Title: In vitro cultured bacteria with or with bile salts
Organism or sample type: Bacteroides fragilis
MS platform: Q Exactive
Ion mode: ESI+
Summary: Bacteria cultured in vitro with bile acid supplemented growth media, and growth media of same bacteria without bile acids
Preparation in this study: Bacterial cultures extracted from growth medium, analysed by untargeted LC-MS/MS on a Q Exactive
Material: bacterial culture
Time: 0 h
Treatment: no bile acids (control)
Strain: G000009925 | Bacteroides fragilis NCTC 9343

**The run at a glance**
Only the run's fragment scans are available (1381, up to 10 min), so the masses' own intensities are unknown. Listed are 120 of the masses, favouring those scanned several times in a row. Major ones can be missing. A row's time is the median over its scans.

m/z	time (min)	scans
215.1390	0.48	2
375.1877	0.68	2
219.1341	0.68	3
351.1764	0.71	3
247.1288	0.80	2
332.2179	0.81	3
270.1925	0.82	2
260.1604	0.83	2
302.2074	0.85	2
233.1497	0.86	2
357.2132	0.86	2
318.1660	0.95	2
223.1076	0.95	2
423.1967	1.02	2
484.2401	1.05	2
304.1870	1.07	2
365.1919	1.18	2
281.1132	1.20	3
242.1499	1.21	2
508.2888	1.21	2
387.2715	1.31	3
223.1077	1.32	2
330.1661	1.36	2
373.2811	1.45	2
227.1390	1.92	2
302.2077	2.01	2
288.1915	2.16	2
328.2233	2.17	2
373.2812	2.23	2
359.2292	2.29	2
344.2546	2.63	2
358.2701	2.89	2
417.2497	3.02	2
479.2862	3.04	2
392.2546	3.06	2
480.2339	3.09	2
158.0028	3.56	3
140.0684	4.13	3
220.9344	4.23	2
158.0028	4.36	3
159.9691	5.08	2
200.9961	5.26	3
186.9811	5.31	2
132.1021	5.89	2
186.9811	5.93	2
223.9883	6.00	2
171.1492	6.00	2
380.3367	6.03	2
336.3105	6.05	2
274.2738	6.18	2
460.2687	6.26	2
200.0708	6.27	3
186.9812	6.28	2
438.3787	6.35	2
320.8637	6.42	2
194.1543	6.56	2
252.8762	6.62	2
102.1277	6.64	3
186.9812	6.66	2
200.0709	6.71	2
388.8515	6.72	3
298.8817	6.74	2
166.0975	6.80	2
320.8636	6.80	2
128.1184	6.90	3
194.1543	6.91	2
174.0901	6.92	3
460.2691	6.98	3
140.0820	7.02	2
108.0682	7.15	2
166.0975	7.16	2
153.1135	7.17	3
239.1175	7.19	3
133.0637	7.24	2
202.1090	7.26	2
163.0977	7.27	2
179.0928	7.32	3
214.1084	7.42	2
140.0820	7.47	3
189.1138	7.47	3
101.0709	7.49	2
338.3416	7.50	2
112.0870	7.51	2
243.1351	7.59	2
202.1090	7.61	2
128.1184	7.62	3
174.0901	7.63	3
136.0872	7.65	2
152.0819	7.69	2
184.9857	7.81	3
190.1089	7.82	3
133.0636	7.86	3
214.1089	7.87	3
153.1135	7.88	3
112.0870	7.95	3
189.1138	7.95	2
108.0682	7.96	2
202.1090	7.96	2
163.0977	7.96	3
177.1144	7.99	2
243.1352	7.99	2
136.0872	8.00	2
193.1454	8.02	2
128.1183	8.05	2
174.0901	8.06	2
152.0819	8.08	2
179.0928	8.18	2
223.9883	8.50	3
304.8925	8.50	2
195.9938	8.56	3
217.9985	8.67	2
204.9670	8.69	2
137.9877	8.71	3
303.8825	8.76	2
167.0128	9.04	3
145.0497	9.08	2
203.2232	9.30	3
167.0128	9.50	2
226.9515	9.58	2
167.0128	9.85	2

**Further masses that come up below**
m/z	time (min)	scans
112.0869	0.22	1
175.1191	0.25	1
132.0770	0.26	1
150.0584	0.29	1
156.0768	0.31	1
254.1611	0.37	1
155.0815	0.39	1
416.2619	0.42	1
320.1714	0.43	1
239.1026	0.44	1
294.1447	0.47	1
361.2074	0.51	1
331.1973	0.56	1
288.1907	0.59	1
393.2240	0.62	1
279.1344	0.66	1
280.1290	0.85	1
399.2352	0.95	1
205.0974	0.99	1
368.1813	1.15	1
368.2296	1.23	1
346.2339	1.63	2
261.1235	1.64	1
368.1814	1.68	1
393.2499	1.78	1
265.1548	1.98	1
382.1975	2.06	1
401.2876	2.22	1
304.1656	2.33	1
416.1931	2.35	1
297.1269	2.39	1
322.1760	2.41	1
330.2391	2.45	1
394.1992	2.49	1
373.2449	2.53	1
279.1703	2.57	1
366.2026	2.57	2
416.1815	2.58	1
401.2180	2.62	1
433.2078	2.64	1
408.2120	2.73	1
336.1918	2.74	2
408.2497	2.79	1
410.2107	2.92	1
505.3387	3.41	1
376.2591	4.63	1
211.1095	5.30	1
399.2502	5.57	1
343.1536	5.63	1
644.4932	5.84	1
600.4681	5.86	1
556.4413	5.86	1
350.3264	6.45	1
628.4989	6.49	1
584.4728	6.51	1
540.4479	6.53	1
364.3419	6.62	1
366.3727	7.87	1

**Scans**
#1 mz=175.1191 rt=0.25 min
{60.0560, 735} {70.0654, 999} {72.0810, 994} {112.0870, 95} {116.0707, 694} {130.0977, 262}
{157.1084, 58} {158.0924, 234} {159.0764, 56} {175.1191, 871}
Neutral formula C6H14N4O2 ([M+H]+); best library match Arginine, SMILES N=C(N)NCCCC(N)C(=O)O.
Annotated peaks: 70.0654 C4H8N+ | 72.0810 C4H10N+ | 112.0870 C5H10N3+ loss of CH5NO2 | 116.0707 C5H10NO2+ (*CCCC(N)C(=O)O) | 130.0977 C5H12N3O+ loss of CH3NO | 157.1084 C6H13N4O+ loss of H2O | 158.0924 C6H12N3O2+ loss of NH3 | 175.1191 C6H15N4O2+ precursor

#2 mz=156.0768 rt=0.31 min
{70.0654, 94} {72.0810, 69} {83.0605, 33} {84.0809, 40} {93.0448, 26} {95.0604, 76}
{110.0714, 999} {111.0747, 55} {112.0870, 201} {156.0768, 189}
[M+H]+ of C6H9N3O2. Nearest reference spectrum histidine, c1(CC(N)C(=O)O)c[nH]cn1; the fit is partial, so an isomer is as likely.
Annotated peaks: 70.0654 C4H8N+ loss of C2H2N2O2 | 83.0605 C4H7N2+ loss of C2H3NO2 | 95.0604 C5H7N2+ loss of CH3NO2 | 110.0714 C5H8N3+ loss of CH2O2 | 112.0870 C5H10N3+ loss of CO2 | 156.0768 C6H10N3O2+ precursor

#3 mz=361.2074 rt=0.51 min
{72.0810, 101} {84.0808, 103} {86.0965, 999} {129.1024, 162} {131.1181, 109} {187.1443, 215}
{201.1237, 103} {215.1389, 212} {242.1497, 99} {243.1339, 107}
[M+H]+ of C15H28N4O6; a weak lead is Leu-Gln-Thr, CC(C)CC(N)C(=O)NC(CCC(N)=O)C(=O)NC(C(=O)O)C(C)O or something close to it.
Annotated peaks: 72.0810 C4H10N+ | 84.0808 C5H10N+ | 86.0965 C5H12N+ | 131.1181 C6H15N2O+ | 187.1443 C9H19N2O2+ | 201.1237 C9H17N2O3+ | 215.1389 C10H19N2O3+ | 242.1497 C11H20N3O3+ | 243.1339 C11H19N2O4+
Ranked candidates for C15H28N4O6 [M+H]+: Leu-Gln-Thr, CC(C)CC(N)C(=O)NC(CCC(N)=O)C(=O)NC(C(=O)O)C(C)O 0.33 | Leu-Thr-Gln, CC(C)CC(N)C(=O)NC(C(=O)NC(CCC(N)=O)C(=O)O)C(C)O 0.05 | Ile-Gln-Thr, CCC(C)C(N)C(=O)NC(CCC(N)=O)C(=O)NC(C(=O)O)C(C)O 0.05 | something else 0.57

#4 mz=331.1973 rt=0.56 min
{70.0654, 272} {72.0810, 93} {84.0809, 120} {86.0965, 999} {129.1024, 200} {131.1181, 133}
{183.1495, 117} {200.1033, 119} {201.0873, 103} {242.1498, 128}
[M+H]+ of C14H26N4O5; a weak lead is Leu-Gln-Ala, CC(C)CC(N)C(=O)NC(CCC(N)=O)C(=O)NC(C)C(=O)O or something close to it.
Annotated peaks: 70.0654 C4H8N+ | 72.0810 C4H10N+ | 84.0809 C5H10N+ | 86.0965 C5H12N+ | 131.1181 C6H15N2O+ | 183.1495 C10H19N2O+ | 200.1033 C8H14N3O3+ | 201.0873 C8H13N2O4+ | 242.1498 C11H20N3O3+ loss of C3H7NO2

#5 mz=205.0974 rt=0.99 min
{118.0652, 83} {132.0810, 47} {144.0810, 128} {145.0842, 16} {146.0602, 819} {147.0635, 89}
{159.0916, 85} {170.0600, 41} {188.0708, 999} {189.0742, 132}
Neutral formula C11H12N2O2 ([M+H]+); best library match Tryptophan, SMILES NC(Cc1c[nH]c2ccccc12)C(=O)O. Alternative with the same formula: O=C(O)CNCc1c[nH]c2ccccc12.
Annotated peaks: 118.0652 C8H8N+ loss of C3H5NO2 | 132.0810 C9H10N+ loss of C2H3NO2 | 144.0810 C10H10N+ loss of CH3NO2 | 146.0602 C9H8NO+ loss of C2H5NO | 159.0916 C10H11N2+ loss of CH2O2 | 170.0600 C11H8NO+ loss of H2O + NH3 | 188.0708 C11H10NO2+ loss of NH3

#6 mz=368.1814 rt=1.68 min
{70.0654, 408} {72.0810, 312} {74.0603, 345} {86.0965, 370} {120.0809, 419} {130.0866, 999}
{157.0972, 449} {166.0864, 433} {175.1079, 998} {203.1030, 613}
[M+H]+ of C17H25N3O6; a weak lead is Thr-Thr-Phe, CC(O)C(N)C(=O)NC(C(=O)NC(Cc1ccccc1)C(=O)O)C(C)O or something close to it.
Annotated peaks: 70.0654 C4H8N+ | 72.0810 C4H10N+ | 74.0603 C3H8NO+ | 86.0965 C5H12N+ | 120.0809 C8H10N+ | 130.0866 C6H12NO2+ | 157.0972 C7H13N2O2+ | 166.0864 C9H12NO2+ | 175.1079 C7H15N2O3+ | 203.1030 C8H15N2O4+

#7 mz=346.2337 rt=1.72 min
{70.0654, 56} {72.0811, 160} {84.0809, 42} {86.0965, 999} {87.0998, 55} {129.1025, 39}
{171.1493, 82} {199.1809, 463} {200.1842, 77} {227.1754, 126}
[M+H]+ of C16H31N3O5; a weak lead is Leu-Leu-Thr, CC(C)CC(N)C(=O)NC(CC(C)C)C(=O)NC(C(=O)O)C(C)O or something close to it.
Annotated peaks: 70.0654 C4H8N+ | 72.0811 C4H10N+ | 84.0809 C5H10N+ | 86.0965 C5H12N+ | 171.1493 C9H19N2O+ | 199.1809 C11H23N2O+ | 227.1754 C12H23N2O2+

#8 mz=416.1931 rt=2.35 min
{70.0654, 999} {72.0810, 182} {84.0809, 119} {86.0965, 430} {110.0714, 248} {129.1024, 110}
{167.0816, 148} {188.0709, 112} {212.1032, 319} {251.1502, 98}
[M+H]+ of C20H25N5O5; a weak lead is NC(=O)CC(NC(=O)C1CCCN1)C(=O)NC(Cc1c[nH]c2ccccc12)C(=O)O or something close to it. Likely class: Carboxylic acids and derivatives.
Annotated peaks: 70.0654 C4H8N+ | 72.0810 C4H10N+ | 84.0809 C5H10N+ | 86.0965 C5H12N+ | 110.0714 C5H8N3+ | 167.0816 C8H11N2O2+ | 188.0709 C11H10NO2+ | 212.1032 C9H14N3O3+ | 251.1502 C12H19N4O2+

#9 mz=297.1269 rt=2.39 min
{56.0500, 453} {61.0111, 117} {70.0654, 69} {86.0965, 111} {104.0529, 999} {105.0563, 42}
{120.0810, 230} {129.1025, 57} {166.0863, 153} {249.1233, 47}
Neutral formula C14H20N2O3S ([M+H]+); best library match H-Met-Phe-OH, SMILES CSCCC(N)C(=O)NC(Cc1ccccc1)C(=O)O.
Annotated peaks: 56.0500 C3H6N+ | 61.0111 C2H5S+ | 70.0654 C4H8N+ | 86.0965 C5H12N+ | 104.0529 C4H10NS+ (*C(N)CCSC) | 120.0810 C8H10N+ phenylalanine immonium | 166.0863 C9H12NO2+ (*NC(Cc1ccccc1)C(=O)O) | 249.1233 C13H17N2O3+ loss of CH4S

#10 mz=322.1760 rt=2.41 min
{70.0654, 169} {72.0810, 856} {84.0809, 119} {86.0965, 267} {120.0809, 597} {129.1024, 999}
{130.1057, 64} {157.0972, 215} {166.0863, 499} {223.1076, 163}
[M+H]+ of C16H23N3O4; a weak lead is Val-Gly-Phe, CC(C)C(N)C(=O)NCC(=O)NC(Cc1ccccc1)C(=O)O or something close to it.
Annotated peaks: 70.0654 C4H8N+ | 72.0810 C4H10N+ | 84.0809 C5H10N+ | 86.0965 C5H12N+ | 120.0809 C8H10N+ | 157.0972 C7H13N2O2+ | 166.0863 C9H12NO2+ | 223.1076 C11H15N2O3+ loss of C5H9NO

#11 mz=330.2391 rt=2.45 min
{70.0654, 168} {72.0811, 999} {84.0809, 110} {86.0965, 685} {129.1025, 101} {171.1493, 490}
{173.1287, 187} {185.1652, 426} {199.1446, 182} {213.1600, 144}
[M+H]+ of C16H31N3O4; a weak lead is Val-Val-Ile, CCC(C)C(NC(=O)C(NC(=O)C(N)C(C)C)C(C)C)C(=O)O or something close to it.
Annotated peaks: 70.0654 C4H8N+ | 72.0811 C4H10N+ | 84.0809 C5H10N+ | 86.0965 C5H12N+ | 171.1493 C9H19N2O+ | 173.1287 C8H17N2O2+ | 185.1652 C10H21N2O+ | 199.1446 C10H19N2O2+ | 213.1600 C11H21N2O2+
Ranked candidates for C16H31N3O4 [M+H]+: Val-Val-Ile, CCC(C)C(NC(=O)C(NC(=O)C(N)C(C)C)C(C)C)C(=O)O 0.21 | Val-Ile-Val, CCC(C)C(NC(=O)C(N)C(C)C)C(=O)NC(C(=O)O)C(C)C 0.13 | something else 0.66

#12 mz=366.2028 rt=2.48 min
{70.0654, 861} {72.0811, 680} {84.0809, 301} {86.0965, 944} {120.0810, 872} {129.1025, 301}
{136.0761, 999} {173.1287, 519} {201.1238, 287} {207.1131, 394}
[M+H]+ of C18H27N3O5; a weak lead is Ser-Ile-Phe, CCC(C)C(NC(=O)C(N)CO)C(=O)NC(Cc1ccccc1)C(=O)O or something close to it.
Annotated peaks: 70.0654 C4H8N+ | 72.0811 C4H10N+ | 84.0809 C5H10N+ | 86.0965 C5H12N+ | 120.0810 C8H10N+ | 136.0761 C8H10NO+ | 173.1287 C8H17N2O2+ | 201.1238 C9H17N2O3+ | 207.1131 C11H15N2O2+

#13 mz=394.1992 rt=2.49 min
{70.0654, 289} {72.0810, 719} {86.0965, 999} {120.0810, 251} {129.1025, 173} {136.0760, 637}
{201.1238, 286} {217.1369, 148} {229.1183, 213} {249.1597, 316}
[M+H]+ of C19H27N3O6; a weak lead is Glu-Val-Phe, CC(C)C(NC(=O)C(N)CCC(=O)O)C(=O)NC(Cc1ccccc1)C(=O)O or something close to it.
Annotated peaks: 70.0654 C4H8N+ | 72.0810 C4H10N+ | 86.0965 C5H12N+ | 120.0810 C8H10N+ | 136.0760 C8H10NO+ | 201.1238 C9H17N2O3+ | 229.1183 C10H17N2O4+ | 249.1597 C14H21N2O2+

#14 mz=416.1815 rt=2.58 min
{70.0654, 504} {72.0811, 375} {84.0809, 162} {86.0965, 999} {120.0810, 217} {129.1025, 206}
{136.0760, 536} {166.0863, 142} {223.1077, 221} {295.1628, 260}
[M+H]+ of C21H25N3O6; a weak lead is Tyr-Ser-Phe, NC(Cc1ccc(O)cc1)C(=O)NC(CO)C(=O)NC(Cc1ccccc1)C(=O)O or something close to it.
Annotated peaks: 70.0654 C4H8N+ | 72.0811 C4H10N+ | 84.0809 C5H10N+ | 86.0965 C5H12N+ | 120.0810 C8H10N+ | 136.0760 C8H10NO+ | 166.0863 C9H12NO2+ | 223.1077 C11H15N2O3+
Ranked candidates for C21H25N3O6 [M+H]+: Tyr-Ser-Phe, NC(Cc1ccc(O)cc1)C(=O)NC(CO)C(=O)NC(Cc1ccccc1)C(=O)O 0.23 | Ser-Tyr-Phe, NC(CO)C(=O)NC(Cc1ccc(O)cc1)C(=O)NC(Cc1ccccc1)C(=O)O 0.05 | something else 0.72

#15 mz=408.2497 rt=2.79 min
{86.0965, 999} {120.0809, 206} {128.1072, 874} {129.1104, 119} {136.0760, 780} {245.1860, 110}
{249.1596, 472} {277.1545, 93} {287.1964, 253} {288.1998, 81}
[M+H]+ of C21H33N3O5; a weak lead is Tyr-Leu-Ile, CCC(C)C(NC(=O)C(CC(C)C)NC(=O)C(N)Cc1ccc(O)cc1)C(=O)O or something close to it.
Annotated peaks: 86.0965 C5H12N+ | 120.0809 C8H10N+ | 128.1072 C7H14NO+ | 136.0760 C8H10NO+ | 245.1860 C12H25N2O3+ | 249.1596 C14H21N2O2+ | 277.1545 C15H21N2O3+ | 287.1964 C14H27N2O4+

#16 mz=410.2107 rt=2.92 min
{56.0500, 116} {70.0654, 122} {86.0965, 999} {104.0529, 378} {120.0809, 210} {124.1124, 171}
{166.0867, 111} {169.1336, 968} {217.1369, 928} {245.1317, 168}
[M+H]+ of C20H31N3O4S; a weak lead is Ile-Met-Phe, CCC(C)C(N)C(=O)NC(CCSC)C(=O)NC(Cc1ccccc1)C(=O)O or something close to it.
Annotated peaks: 56.0500 C3H6N+ | 70.0654 C4H8N+ | 86.0965 C5H12N+ | 104.0529 C4H10NS+ | 120.0809 C8H10N+ | 124.1124 C8H14N+ | 166.0867 C9H12NO2+ | 169.1336 C9H17N2O+ | 217.1369 C10H21N2OS+ | 245.1317 C11H21N2O2S+
Ranked candidates for C20H31N3O4S [M+H]+: Ile-Met-Phe, CCC(C)C(N)C(=O)NC(CCSC)C(=O)NC(Cc1ccccc1)C(=O)O 0.13 | Leu-Met-Phe, CSCCC(NC(=O)C(N)CC(C)C)C(=O)NC(Cc1ccccc1)C(=O)O 0.07 | something else 0.80

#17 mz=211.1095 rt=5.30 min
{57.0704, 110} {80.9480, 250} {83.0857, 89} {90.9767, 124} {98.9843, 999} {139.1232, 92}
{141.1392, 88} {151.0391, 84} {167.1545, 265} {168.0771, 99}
[M+H]+ of C8H19O4P; a weak lead is Di-n-butyl phosphate, CCCCOP(=O)(O)OCCCC or something close to it.
Annotated peaks: 57.0704 C4H9+ | 83.0857 C6H11+ | 98.9843 H4O4P+
Ranked candidates for C8H19O4P [M+H]+: Di-n-butyl phosphate, CCCCOP(=O)(O)OCCCC 0.40 | 2-Ethylhexyl dihydrogen phosphate, CCCCC(CC)COP(=O)(O)O 0.08 | Octyl dihydrogen phosphate, CCCCCCCCOP(=O)(O)O 0.06 | something else 0.46

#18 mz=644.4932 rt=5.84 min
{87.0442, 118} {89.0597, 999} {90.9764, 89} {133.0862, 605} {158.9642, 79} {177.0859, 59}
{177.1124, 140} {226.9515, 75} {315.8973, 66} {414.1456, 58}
[M+NH4]+ of C32H66O11; a weak lead is CCCCCCCCCCCCOCCOCCOCCOCCOCCOCCOCCOCCOCCOCCO or something close to it.
Annotated peaks: 87.0442 C4H7O2+ | 89.0597 C4H9O2+ | 133.0862 C6H13O3+ | 177.1124 C8H17O4+

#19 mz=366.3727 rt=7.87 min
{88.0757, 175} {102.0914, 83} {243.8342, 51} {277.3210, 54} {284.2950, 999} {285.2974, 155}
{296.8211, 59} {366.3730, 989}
Likely N-cyclohexyloctadecanamide, CCCCCCCCCCCCCCCCCC(=O)NC1CCCCC1 or a close isomer (C24H47NO, [M+H]+).
Annotated peaks: 88.0757 C4H10NO+ | 102.0914 C5H12NO+ | 284.2950 C18H38NO+ loss of C6H10 | 366.3730 C24H48NO+ precursor

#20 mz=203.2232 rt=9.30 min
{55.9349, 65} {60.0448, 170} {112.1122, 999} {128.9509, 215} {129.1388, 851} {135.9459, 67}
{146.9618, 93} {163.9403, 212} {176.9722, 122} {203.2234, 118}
[M+H]+ of C10H26N4, probably Spermine, NCCCNCCCCNCCCN. Some main peaks are unassigned, so the spectrum may be mixed.

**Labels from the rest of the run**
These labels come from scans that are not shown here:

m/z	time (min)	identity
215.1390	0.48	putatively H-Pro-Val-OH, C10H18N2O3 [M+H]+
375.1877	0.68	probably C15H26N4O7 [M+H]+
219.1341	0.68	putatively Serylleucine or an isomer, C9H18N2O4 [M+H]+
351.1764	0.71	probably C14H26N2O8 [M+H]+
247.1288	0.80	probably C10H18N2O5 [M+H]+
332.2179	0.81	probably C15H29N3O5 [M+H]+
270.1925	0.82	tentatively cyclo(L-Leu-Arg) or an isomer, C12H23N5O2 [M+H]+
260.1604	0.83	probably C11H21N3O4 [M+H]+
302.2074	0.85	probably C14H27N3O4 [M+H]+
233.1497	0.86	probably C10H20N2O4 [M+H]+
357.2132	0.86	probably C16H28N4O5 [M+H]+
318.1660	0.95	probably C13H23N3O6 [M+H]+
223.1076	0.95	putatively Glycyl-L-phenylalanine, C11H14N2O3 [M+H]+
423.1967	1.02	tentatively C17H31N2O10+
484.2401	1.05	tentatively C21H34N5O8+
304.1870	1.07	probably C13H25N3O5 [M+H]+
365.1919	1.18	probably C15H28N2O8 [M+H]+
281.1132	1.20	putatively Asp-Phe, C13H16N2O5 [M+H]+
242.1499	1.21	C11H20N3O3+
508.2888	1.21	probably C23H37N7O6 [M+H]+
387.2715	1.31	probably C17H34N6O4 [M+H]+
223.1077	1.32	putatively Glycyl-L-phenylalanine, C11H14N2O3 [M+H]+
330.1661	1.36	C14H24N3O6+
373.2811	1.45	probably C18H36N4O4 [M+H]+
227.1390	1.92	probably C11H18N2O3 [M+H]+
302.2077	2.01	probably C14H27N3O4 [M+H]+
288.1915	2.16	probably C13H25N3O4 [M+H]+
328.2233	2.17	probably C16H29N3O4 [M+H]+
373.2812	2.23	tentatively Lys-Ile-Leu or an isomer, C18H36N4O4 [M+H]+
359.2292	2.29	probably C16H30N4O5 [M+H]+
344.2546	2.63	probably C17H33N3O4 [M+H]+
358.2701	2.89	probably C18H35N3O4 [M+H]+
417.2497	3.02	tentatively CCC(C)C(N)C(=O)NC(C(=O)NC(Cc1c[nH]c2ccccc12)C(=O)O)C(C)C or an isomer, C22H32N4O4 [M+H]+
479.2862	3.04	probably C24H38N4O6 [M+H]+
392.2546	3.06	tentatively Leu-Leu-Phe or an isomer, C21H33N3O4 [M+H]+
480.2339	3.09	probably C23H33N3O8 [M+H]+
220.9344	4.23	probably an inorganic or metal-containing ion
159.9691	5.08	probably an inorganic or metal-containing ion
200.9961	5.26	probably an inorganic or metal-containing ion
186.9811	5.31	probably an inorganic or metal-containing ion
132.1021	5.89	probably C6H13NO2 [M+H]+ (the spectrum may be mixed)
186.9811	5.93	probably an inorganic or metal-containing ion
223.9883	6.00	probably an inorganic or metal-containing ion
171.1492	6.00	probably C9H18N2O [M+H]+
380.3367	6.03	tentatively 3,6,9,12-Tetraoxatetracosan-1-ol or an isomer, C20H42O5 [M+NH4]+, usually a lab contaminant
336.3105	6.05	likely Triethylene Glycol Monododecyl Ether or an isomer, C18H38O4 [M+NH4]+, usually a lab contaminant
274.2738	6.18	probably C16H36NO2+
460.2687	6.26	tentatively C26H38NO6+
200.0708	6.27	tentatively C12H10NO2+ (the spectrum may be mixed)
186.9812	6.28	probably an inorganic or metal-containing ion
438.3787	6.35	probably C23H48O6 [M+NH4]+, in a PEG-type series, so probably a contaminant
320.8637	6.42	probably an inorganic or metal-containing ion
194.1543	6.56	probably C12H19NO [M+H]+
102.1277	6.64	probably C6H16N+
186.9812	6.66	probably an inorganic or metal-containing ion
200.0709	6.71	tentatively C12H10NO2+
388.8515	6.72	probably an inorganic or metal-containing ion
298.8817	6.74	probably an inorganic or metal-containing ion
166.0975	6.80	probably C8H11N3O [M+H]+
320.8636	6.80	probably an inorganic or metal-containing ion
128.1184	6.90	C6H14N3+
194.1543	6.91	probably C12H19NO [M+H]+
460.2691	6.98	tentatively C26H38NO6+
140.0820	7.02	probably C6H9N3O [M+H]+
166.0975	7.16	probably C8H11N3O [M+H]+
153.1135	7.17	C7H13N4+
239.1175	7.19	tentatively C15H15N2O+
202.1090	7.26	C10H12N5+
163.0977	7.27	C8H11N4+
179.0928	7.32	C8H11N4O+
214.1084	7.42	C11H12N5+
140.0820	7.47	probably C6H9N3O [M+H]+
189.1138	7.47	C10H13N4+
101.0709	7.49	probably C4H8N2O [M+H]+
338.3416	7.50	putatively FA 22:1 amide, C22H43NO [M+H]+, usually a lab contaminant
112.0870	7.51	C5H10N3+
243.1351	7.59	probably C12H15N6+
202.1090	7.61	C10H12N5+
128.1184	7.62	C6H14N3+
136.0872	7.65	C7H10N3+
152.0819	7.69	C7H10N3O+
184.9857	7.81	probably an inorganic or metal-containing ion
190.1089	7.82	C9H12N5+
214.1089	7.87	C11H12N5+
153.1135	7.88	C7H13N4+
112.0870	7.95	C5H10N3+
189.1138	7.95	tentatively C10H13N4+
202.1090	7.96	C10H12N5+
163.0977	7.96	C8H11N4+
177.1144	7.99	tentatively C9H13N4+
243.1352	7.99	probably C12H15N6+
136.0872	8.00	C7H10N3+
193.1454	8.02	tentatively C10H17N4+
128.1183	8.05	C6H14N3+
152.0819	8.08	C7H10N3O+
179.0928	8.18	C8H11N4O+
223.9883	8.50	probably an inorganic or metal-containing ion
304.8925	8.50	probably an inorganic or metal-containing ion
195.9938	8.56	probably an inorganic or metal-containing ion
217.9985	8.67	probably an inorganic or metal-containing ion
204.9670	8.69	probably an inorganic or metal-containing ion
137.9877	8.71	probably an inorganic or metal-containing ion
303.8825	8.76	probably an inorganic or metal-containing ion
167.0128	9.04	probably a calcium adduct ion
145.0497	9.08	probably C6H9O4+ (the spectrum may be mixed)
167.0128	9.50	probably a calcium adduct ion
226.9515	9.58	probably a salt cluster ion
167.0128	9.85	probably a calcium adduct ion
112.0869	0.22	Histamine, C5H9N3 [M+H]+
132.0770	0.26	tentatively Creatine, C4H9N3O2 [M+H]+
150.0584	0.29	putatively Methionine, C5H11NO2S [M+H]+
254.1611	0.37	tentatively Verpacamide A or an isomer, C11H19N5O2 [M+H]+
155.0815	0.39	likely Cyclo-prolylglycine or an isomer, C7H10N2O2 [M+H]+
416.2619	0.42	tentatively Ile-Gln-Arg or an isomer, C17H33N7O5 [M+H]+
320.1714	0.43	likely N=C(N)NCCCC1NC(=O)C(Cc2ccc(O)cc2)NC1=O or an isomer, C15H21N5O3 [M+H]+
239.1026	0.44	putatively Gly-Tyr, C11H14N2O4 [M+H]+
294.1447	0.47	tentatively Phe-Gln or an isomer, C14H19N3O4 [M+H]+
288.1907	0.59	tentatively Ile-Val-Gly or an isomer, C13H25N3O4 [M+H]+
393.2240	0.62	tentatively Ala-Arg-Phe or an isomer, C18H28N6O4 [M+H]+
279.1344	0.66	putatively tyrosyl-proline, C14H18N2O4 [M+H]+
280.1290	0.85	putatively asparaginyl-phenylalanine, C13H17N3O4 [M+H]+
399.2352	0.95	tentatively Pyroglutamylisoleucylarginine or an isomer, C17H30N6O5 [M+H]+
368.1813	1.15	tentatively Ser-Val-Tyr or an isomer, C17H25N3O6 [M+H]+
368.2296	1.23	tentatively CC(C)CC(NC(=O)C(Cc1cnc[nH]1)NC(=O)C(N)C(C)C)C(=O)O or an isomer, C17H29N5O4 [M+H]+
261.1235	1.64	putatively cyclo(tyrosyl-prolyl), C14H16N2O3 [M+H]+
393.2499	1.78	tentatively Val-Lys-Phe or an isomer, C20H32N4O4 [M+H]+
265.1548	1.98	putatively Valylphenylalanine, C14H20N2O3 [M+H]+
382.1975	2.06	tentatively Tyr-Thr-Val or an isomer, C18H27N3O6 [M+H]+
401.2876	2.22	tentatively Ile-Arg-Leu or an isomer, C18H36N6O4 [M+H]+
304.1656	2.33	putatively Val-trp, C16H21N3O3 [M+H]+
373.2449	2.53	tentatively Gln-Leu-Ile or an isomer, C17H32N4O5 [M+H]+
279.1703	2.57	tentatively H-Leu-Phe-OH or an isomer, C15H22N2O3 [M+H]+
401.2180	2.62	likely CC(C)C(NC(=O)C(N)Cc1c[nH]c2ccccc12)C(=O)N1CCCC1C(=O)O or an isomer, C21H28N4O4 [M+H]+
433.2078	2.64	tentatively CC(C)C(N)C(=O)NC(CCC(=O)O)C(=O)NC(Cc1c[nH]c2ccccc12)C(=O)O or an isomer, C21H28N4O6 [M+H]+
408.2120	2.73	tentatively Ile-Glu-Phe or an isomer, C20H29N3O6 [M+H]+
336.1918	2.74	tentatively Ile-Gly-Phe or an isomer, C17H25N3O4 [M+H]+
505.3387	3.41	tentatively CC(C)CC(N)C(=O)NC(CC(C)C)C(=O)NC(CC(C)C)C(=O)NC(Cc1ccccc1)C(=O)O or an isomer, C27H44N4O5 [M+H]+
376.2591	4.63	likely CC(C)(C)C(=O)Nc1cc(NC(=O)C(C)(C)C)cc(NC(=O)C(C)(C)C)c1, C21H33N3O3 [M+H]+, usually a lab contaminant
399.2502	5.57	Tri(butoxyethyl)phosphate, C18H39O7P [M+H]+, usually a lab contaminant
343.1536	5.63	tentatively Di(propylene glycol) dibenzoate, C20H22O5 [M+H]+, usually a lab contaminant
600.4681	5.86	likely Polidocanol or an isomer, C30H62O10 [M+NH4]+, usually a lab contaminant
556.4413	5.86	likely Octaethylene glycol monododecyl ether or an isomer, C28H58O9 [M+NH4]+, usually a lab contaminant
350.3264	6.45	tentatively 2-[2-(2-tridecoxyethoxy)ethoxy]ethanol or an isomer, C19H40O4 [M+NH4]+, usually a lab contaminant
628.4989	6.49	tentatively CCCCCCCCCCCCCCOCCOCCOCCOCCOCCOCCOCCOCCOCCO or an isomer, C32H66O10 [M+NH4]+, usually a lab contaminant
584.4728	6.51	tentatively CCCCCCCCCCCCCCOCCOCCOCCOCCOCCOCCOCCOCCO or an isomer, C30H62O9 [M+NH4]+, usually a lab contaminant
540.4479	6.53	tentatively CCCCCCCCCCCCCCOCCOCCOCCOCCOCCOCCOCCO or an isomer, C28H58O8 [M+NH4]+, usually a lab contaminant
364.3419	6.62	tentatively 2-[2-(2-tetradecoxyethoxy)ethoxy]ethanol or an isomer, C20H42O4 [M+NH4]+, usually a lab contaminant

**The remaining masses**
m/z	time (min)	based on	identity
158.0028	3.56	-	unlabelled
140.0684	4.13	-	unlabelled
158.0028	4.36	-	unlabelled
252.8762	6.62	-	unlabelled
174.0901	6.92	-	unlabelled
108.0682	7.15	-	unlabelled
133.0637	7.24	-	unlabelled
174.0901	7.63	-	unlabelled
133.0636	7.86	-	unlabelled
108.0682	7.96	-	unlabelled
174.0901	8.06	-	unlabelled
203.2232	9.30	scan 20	likely Spermine, C10H26N4 [M+H]+ (the spectrum may be mixed)
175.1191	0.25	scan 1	putatively Arginine, C6H14N4O2 [M+H]+
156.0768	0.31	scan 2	tentatively histidine or an isomer, C6H9N3O2 [M+H]+
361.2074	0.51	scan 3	tentatively Leu-Gln-Thr or an isomer, C15H28N4O6 [M+H]+
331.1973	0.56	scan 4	tentatively Leu-Gln-Ala or an isomer, C14H26N4O5 [M+H]+
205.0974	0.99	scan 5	putatively Tryptophan or an isomer, C11H12N2O2 [M+H]+
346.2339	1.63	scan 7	tentatively Leu-Leu-Thr or an isomer, C16H31N3O5 [M+H]+
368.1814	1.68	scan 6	tentatively Thr-Thr-Phe or an isomer, C17H25N3O6 [M+H]+
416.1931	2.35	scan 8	tentatively NC(=O)CC(NC(=O)C1CCCN1)C(=O)NC(Cc1c[nH]c2ccccc12)C(=O)O or an isomer, C20H25N5O5 [M+H]+
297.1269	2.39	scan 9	putatively H-Met-Phe-OH, C14H20N2O3S [M+H]+
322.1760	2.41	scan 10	tentatively Val-Gly-Phe or an isomer, C16H23N3O4 [M+H]+
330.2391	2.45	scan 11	tentatively Val-Val-Ile or an isomer, C16H31N3O4 [M+H]+
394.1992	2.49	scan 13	tentatively Glu-Val-Phe or an isomer, C19H27N3O6 [M+H]+
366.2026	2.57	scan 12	tentatively Ser-Ile-Phe or an isomer, C18H27N3O5 [M+H]+
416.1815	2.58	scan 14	tentatively Tyr-Ser-Phe or an isomer, C21H25N3O6 [M+H]+
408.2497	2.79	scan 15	tentatively Tyr-Leu-Ile or an isomer, C21H33N3O5 [M+H]+
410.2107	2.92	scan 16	tentatively Ile-Met-Phe or an isomer, C20H31N3O4S [M+H]+
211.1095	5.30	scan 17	tentatively Di-n-butyl phosphate or an isomer, C8H19O4P [M+H]+, usually a lab contaminant
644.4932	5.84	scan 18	tentatively CCCCCCCCCCCCOCCOCCOCCOCCOCCOCCOCCOCCOCCOCCO or an isomer, C32H66O11 [M+NH4]+, usually a lab contaminant
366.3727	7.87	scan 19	likely N-cyclohexyloctadecanamide or an isomer, C24H47NO [M+H]+, usually a lab contaminant

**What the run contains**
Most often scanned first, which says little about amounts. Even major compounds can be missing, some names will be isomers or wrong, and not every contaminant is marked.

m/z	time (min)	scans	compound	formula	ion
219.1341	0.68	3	putatively Serylleucine or an isomer	C9H18N2O4	[M+H]+
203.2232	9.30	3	likely Spermine (the spectrum may be mixed)	C10H26N4	[M+H]+
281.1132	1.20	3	putatively Asp-Phe	C13H16N2O5	[M+H]+
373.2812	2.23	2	tentatively Lys-Ile-Leu or an isomer	C18H36N4O4	[M+H]+
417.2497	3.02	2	tentatively CCC(C)C(N)C(=O)NC(C(=O)NC(Cc1c[nH]c2ccccc12)C(=O)O)C(C)C or an isomer	C22H32N4O4	[M+H]+
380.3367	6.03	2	tentatively 3,6,9,12-Tetraoxatetracosan-1-ol or an isomer, usually a lab contaminant	C20H42O5	[M+NH4]+
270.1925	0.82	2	tentatively cyclo(L-Leu-Arg) or an isomer	C12H23N5O2	[M+H]+
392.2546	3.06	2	tentatively Leu-Leu-Phe or an isomer	C21H33N3O4	[M+H]+
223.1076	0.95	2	putatively Glycyl-L-phenylalanine	C11H14N2O3	[M+H]+
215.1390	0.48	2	putatively H-Pro-Val-OH	C10H18N2O3	[M+H]+
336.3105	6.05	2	likely Triethylene Glycol Monododecyl Ether or an isomer, usually a lab contaminant	C18H38O4	[M+NH4]+
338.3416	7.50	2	putatively FA 22:1 amide, usually a lab contaminant	C22H43NO	[M+H]+
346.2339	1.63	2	tentatively Leu-Leu-Thr or an isomer	C16H31N3O5	[M+H]+
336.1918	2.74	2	tentatively Ile-Gly-Phe or an isomer	C17H25N3O4	[M+H]+
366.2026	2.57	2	tentatively Ser-Ile-Phe or an isomer	C18H27N3O5	[M+H]+
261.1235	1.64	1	putatively cyclo(tyrosyl-prolyl)	C14H16N2O3	[M+H]+
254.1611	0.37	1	tentatively Verpacamide A or an isomer	C11H19N5O2	[M+H]+
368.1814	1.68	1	tentatively Thr-Thr-Phe or an isomer	C17H25N3O6	[M+H]+
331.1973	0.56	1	tentatively Leu-Gln-Ala or an isomer	C14H26N4O5	[M+H]+
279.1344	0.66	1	putatively tyrosyl-proline	C14H18N2O4	[M+H]+
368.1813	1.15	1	tentatively Ser-Val-Tyr or an isomer	C17H25N3O6	[M+H]+
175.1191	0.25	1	putatively Arginine	C6H14N4O2	[M+H]+
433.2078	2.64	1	tentatively CC(C)C(N)C(=O)NC(CCC(=O)O)C(=O)NC(Cc1c[nH]c2ccccc12)C(=O)O or an isomer	C21H28N4O6	[M+H]+
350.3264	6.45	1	tentatively 2-[2-(2-tridecoxyethoxy)ethoxy]ethanol or an isomer, usually a lab contaminant	C19H40O4	[M+NH4]+
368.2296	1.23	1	tentatively CC(C)CC(NC(=O)C(Cc1cnc[nH]1)NC(=O)C(N)C(C)C)C(=O)O or an isomer	C17H29N5O4	[M+H]+
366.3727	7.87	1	likely N-cyclohexyloctadecanamide or an isomer, usually a lab contaminant	C24H47NO	[M+H]+
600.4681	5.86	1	likely Polidocanol or an isomer, usually a lab contaminant	C30H62O10	[M+NH4]+
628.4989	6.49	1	tentatively CCCCCCCCCCCCCCOCCOCCOCCOCCOCCOCCOCCOCCOCCO or an isomer, usually a lab contaminant	C32H66O10	[M+NH4]+
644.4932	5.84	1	tentatively CCCCCCCCCCCCOCCOCCOCCOCCOCCOCCOCCOCCOCCOCCO or an isomer, usually a lab contaminant	C32H66O11	[M+NH4]+
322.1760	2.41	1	tentatively Val-Gly-Phe or an isomer	C16H23N3O4	[M+H]+
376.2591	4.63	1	likely CC(C)(C)C(=O)Nc1cc(NC(=O)C(C)(C)C)cc(NC(=O)C(C)(C)C)c1, usually a lab contaminant	C21H33N3O3	[M+H]+
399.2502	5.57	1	Tri(butoxyethyl)phosphate, usually a lab contaminant	C18H39O7P	[M+H]+
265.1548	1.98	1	putatively Valylphenylalanine	C14H20N2O3	[M+H]+
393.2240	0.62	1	tentatively Ala-Arg-Phe or an isomer	C18H28N6O4	[M+H]+
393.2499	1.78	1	tentatively Val-Lys-Phe or an isomer	C20H32N4O4	[M+H]+
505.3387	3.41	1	tentatively CC(C)CC(N)C(=O)NC(CC(C)C)C(=O)NC(CC(C)C)C(=O)NC(Cc1ccccc1)C(=O)O or an isomer	C27H44N4O5	[M+H]+
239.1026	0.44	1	putatively Gly-Tyr	C11H14N2O4	[M+H]+
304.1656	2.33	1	putatively Val-trp	C16H21N3O3	[M+H]+
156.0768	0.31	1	tentatively histidine or an isomer	C6H9N3O2	[M+H]+
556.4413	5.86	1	likely Octaethylene glycol monododecyl ether or an isomer, usually a lab contaminant	C28H58O9	[M+NH4]+
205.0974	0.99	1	putatively Tryptophan or an isomer	C11H12N2O2	[M+H]+
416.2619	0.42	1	tentatively Ile-Gln-Arg or an isomer	C17H33N7O5	[M+H]+
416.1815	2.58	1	tentatively Tyr-Ser-Phe or an isomer	C21H25N3O6	[M+H]+
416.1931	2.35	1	tentatively NC(=O)CC(NC(=O)C1CCCN1)C(=O)NC(Cc1c[nH]c2ccccc12)C(=O)O or an isomer	C20H25N5O5	[M+H]+
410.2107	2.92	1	tentatively Ile-Met-Phe or an isomer	C20H31N3O4S	[M+H]+
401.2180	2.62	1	likely CC(C)C(NC(=O)C(N)Cc1c[nH]c2ccccc12)C(=O)N1CCCC1C(=O)O or an isomer	C21H28N4O4	[M+H]+
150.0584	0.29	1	putatively Methionine	C5H11NO2S	[M+H]+
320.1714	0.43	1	likely N=C(N)NCCCC1NC(=O)C(Cc2ccc(O)cc2)NC1=O or an isomer	C15H21N5O3	[M+H]+
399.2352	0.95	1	tentatively Pyroglutamylisoleucylarginine or an isomer	C17H30N6O5	[M+H]+
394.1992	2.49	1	tentatively Glu-Val-Phe or an isomer	C19H27N3O6	[M+H]+
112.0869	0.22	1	Histamine	C5H9N3	[M+H]+
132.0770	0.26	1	tentatively Creatine	C4H9N3O2	[M+H]+
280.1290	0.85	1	putatively asparaginyl-phenylalanine	C13H17N3O4	[M+H]+
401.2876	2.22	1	tentatively Ile-Arg-Leu or an isomer	C18H36N6O4	[M+H]+
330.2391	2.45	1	tentatively Val-Val-Ile or an isomer	C16H31N3O4	[M+H]+
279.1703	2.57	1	tentatively H-Leu-Phe-OH or an isomer	C15H22N2O3	[M+H]+
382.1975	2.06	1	tentatively Tyr-Thr-Val or an isomer	C18H27N3O6	[M+H]+
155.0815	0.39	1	likely Cyclo-prolylglycine or an isomer	C7H10N2O2	[M+H]+
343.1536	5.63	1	tentatively Di(propylene glycol) dibenzoate, usually a lab contaminant	C20H22O5	[M+H]+
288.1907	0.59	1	tentatively Ile-Val-Gly or an isomer	C13H25N3O4	[M+H]+
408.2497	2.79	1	tentatively Tyr-Leu-Ile or an isomer	C21H33N3O5	[M+H]+
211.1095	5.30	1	tentatively Di-n-butyl phosphate or an isomer, usually a lab contaminant	C8H19O4P	[M+H]+
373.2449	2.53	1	tentatively Gln-Leu-Ile or an isomer	C17H32N4O5	[M+H]+
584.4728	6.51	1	tentatively CCCCCCCCCCCCCCOCCOCCOCCOCCOCCOCCOCCOCCO or an isomer, usually a lab contaminant	C30H62O9	[M+NH4]+
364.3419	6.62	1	tentatively 2-[2-(2-tetradecoxyethoxy)ethoxy]ethanol or an isomer, usually a lab contaminant	C20H42O4	[M+NH4]+
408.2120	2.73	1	tentatively Ile-Glu-Phe or an isomer	C20H29N3O6	[M+H]+
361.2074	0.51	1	tentatively Leu-Gln-Thr or an isomer	C15H28N4O6	[M+H]+
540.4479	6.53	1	tentatively CCCCCCCCCCCCCCOCCOCCOCCOCCOCCOCCOCCO or an isomer, usually a lab contaminant	C28H58O8	[M+NH4]+
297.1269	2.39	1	putatively H-Met-Phe-OH	C14H20N2O3S	[M+H]+
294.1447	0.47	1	tentatively Phe-Gln or an isomer	C14H19N3O4	[M+H]+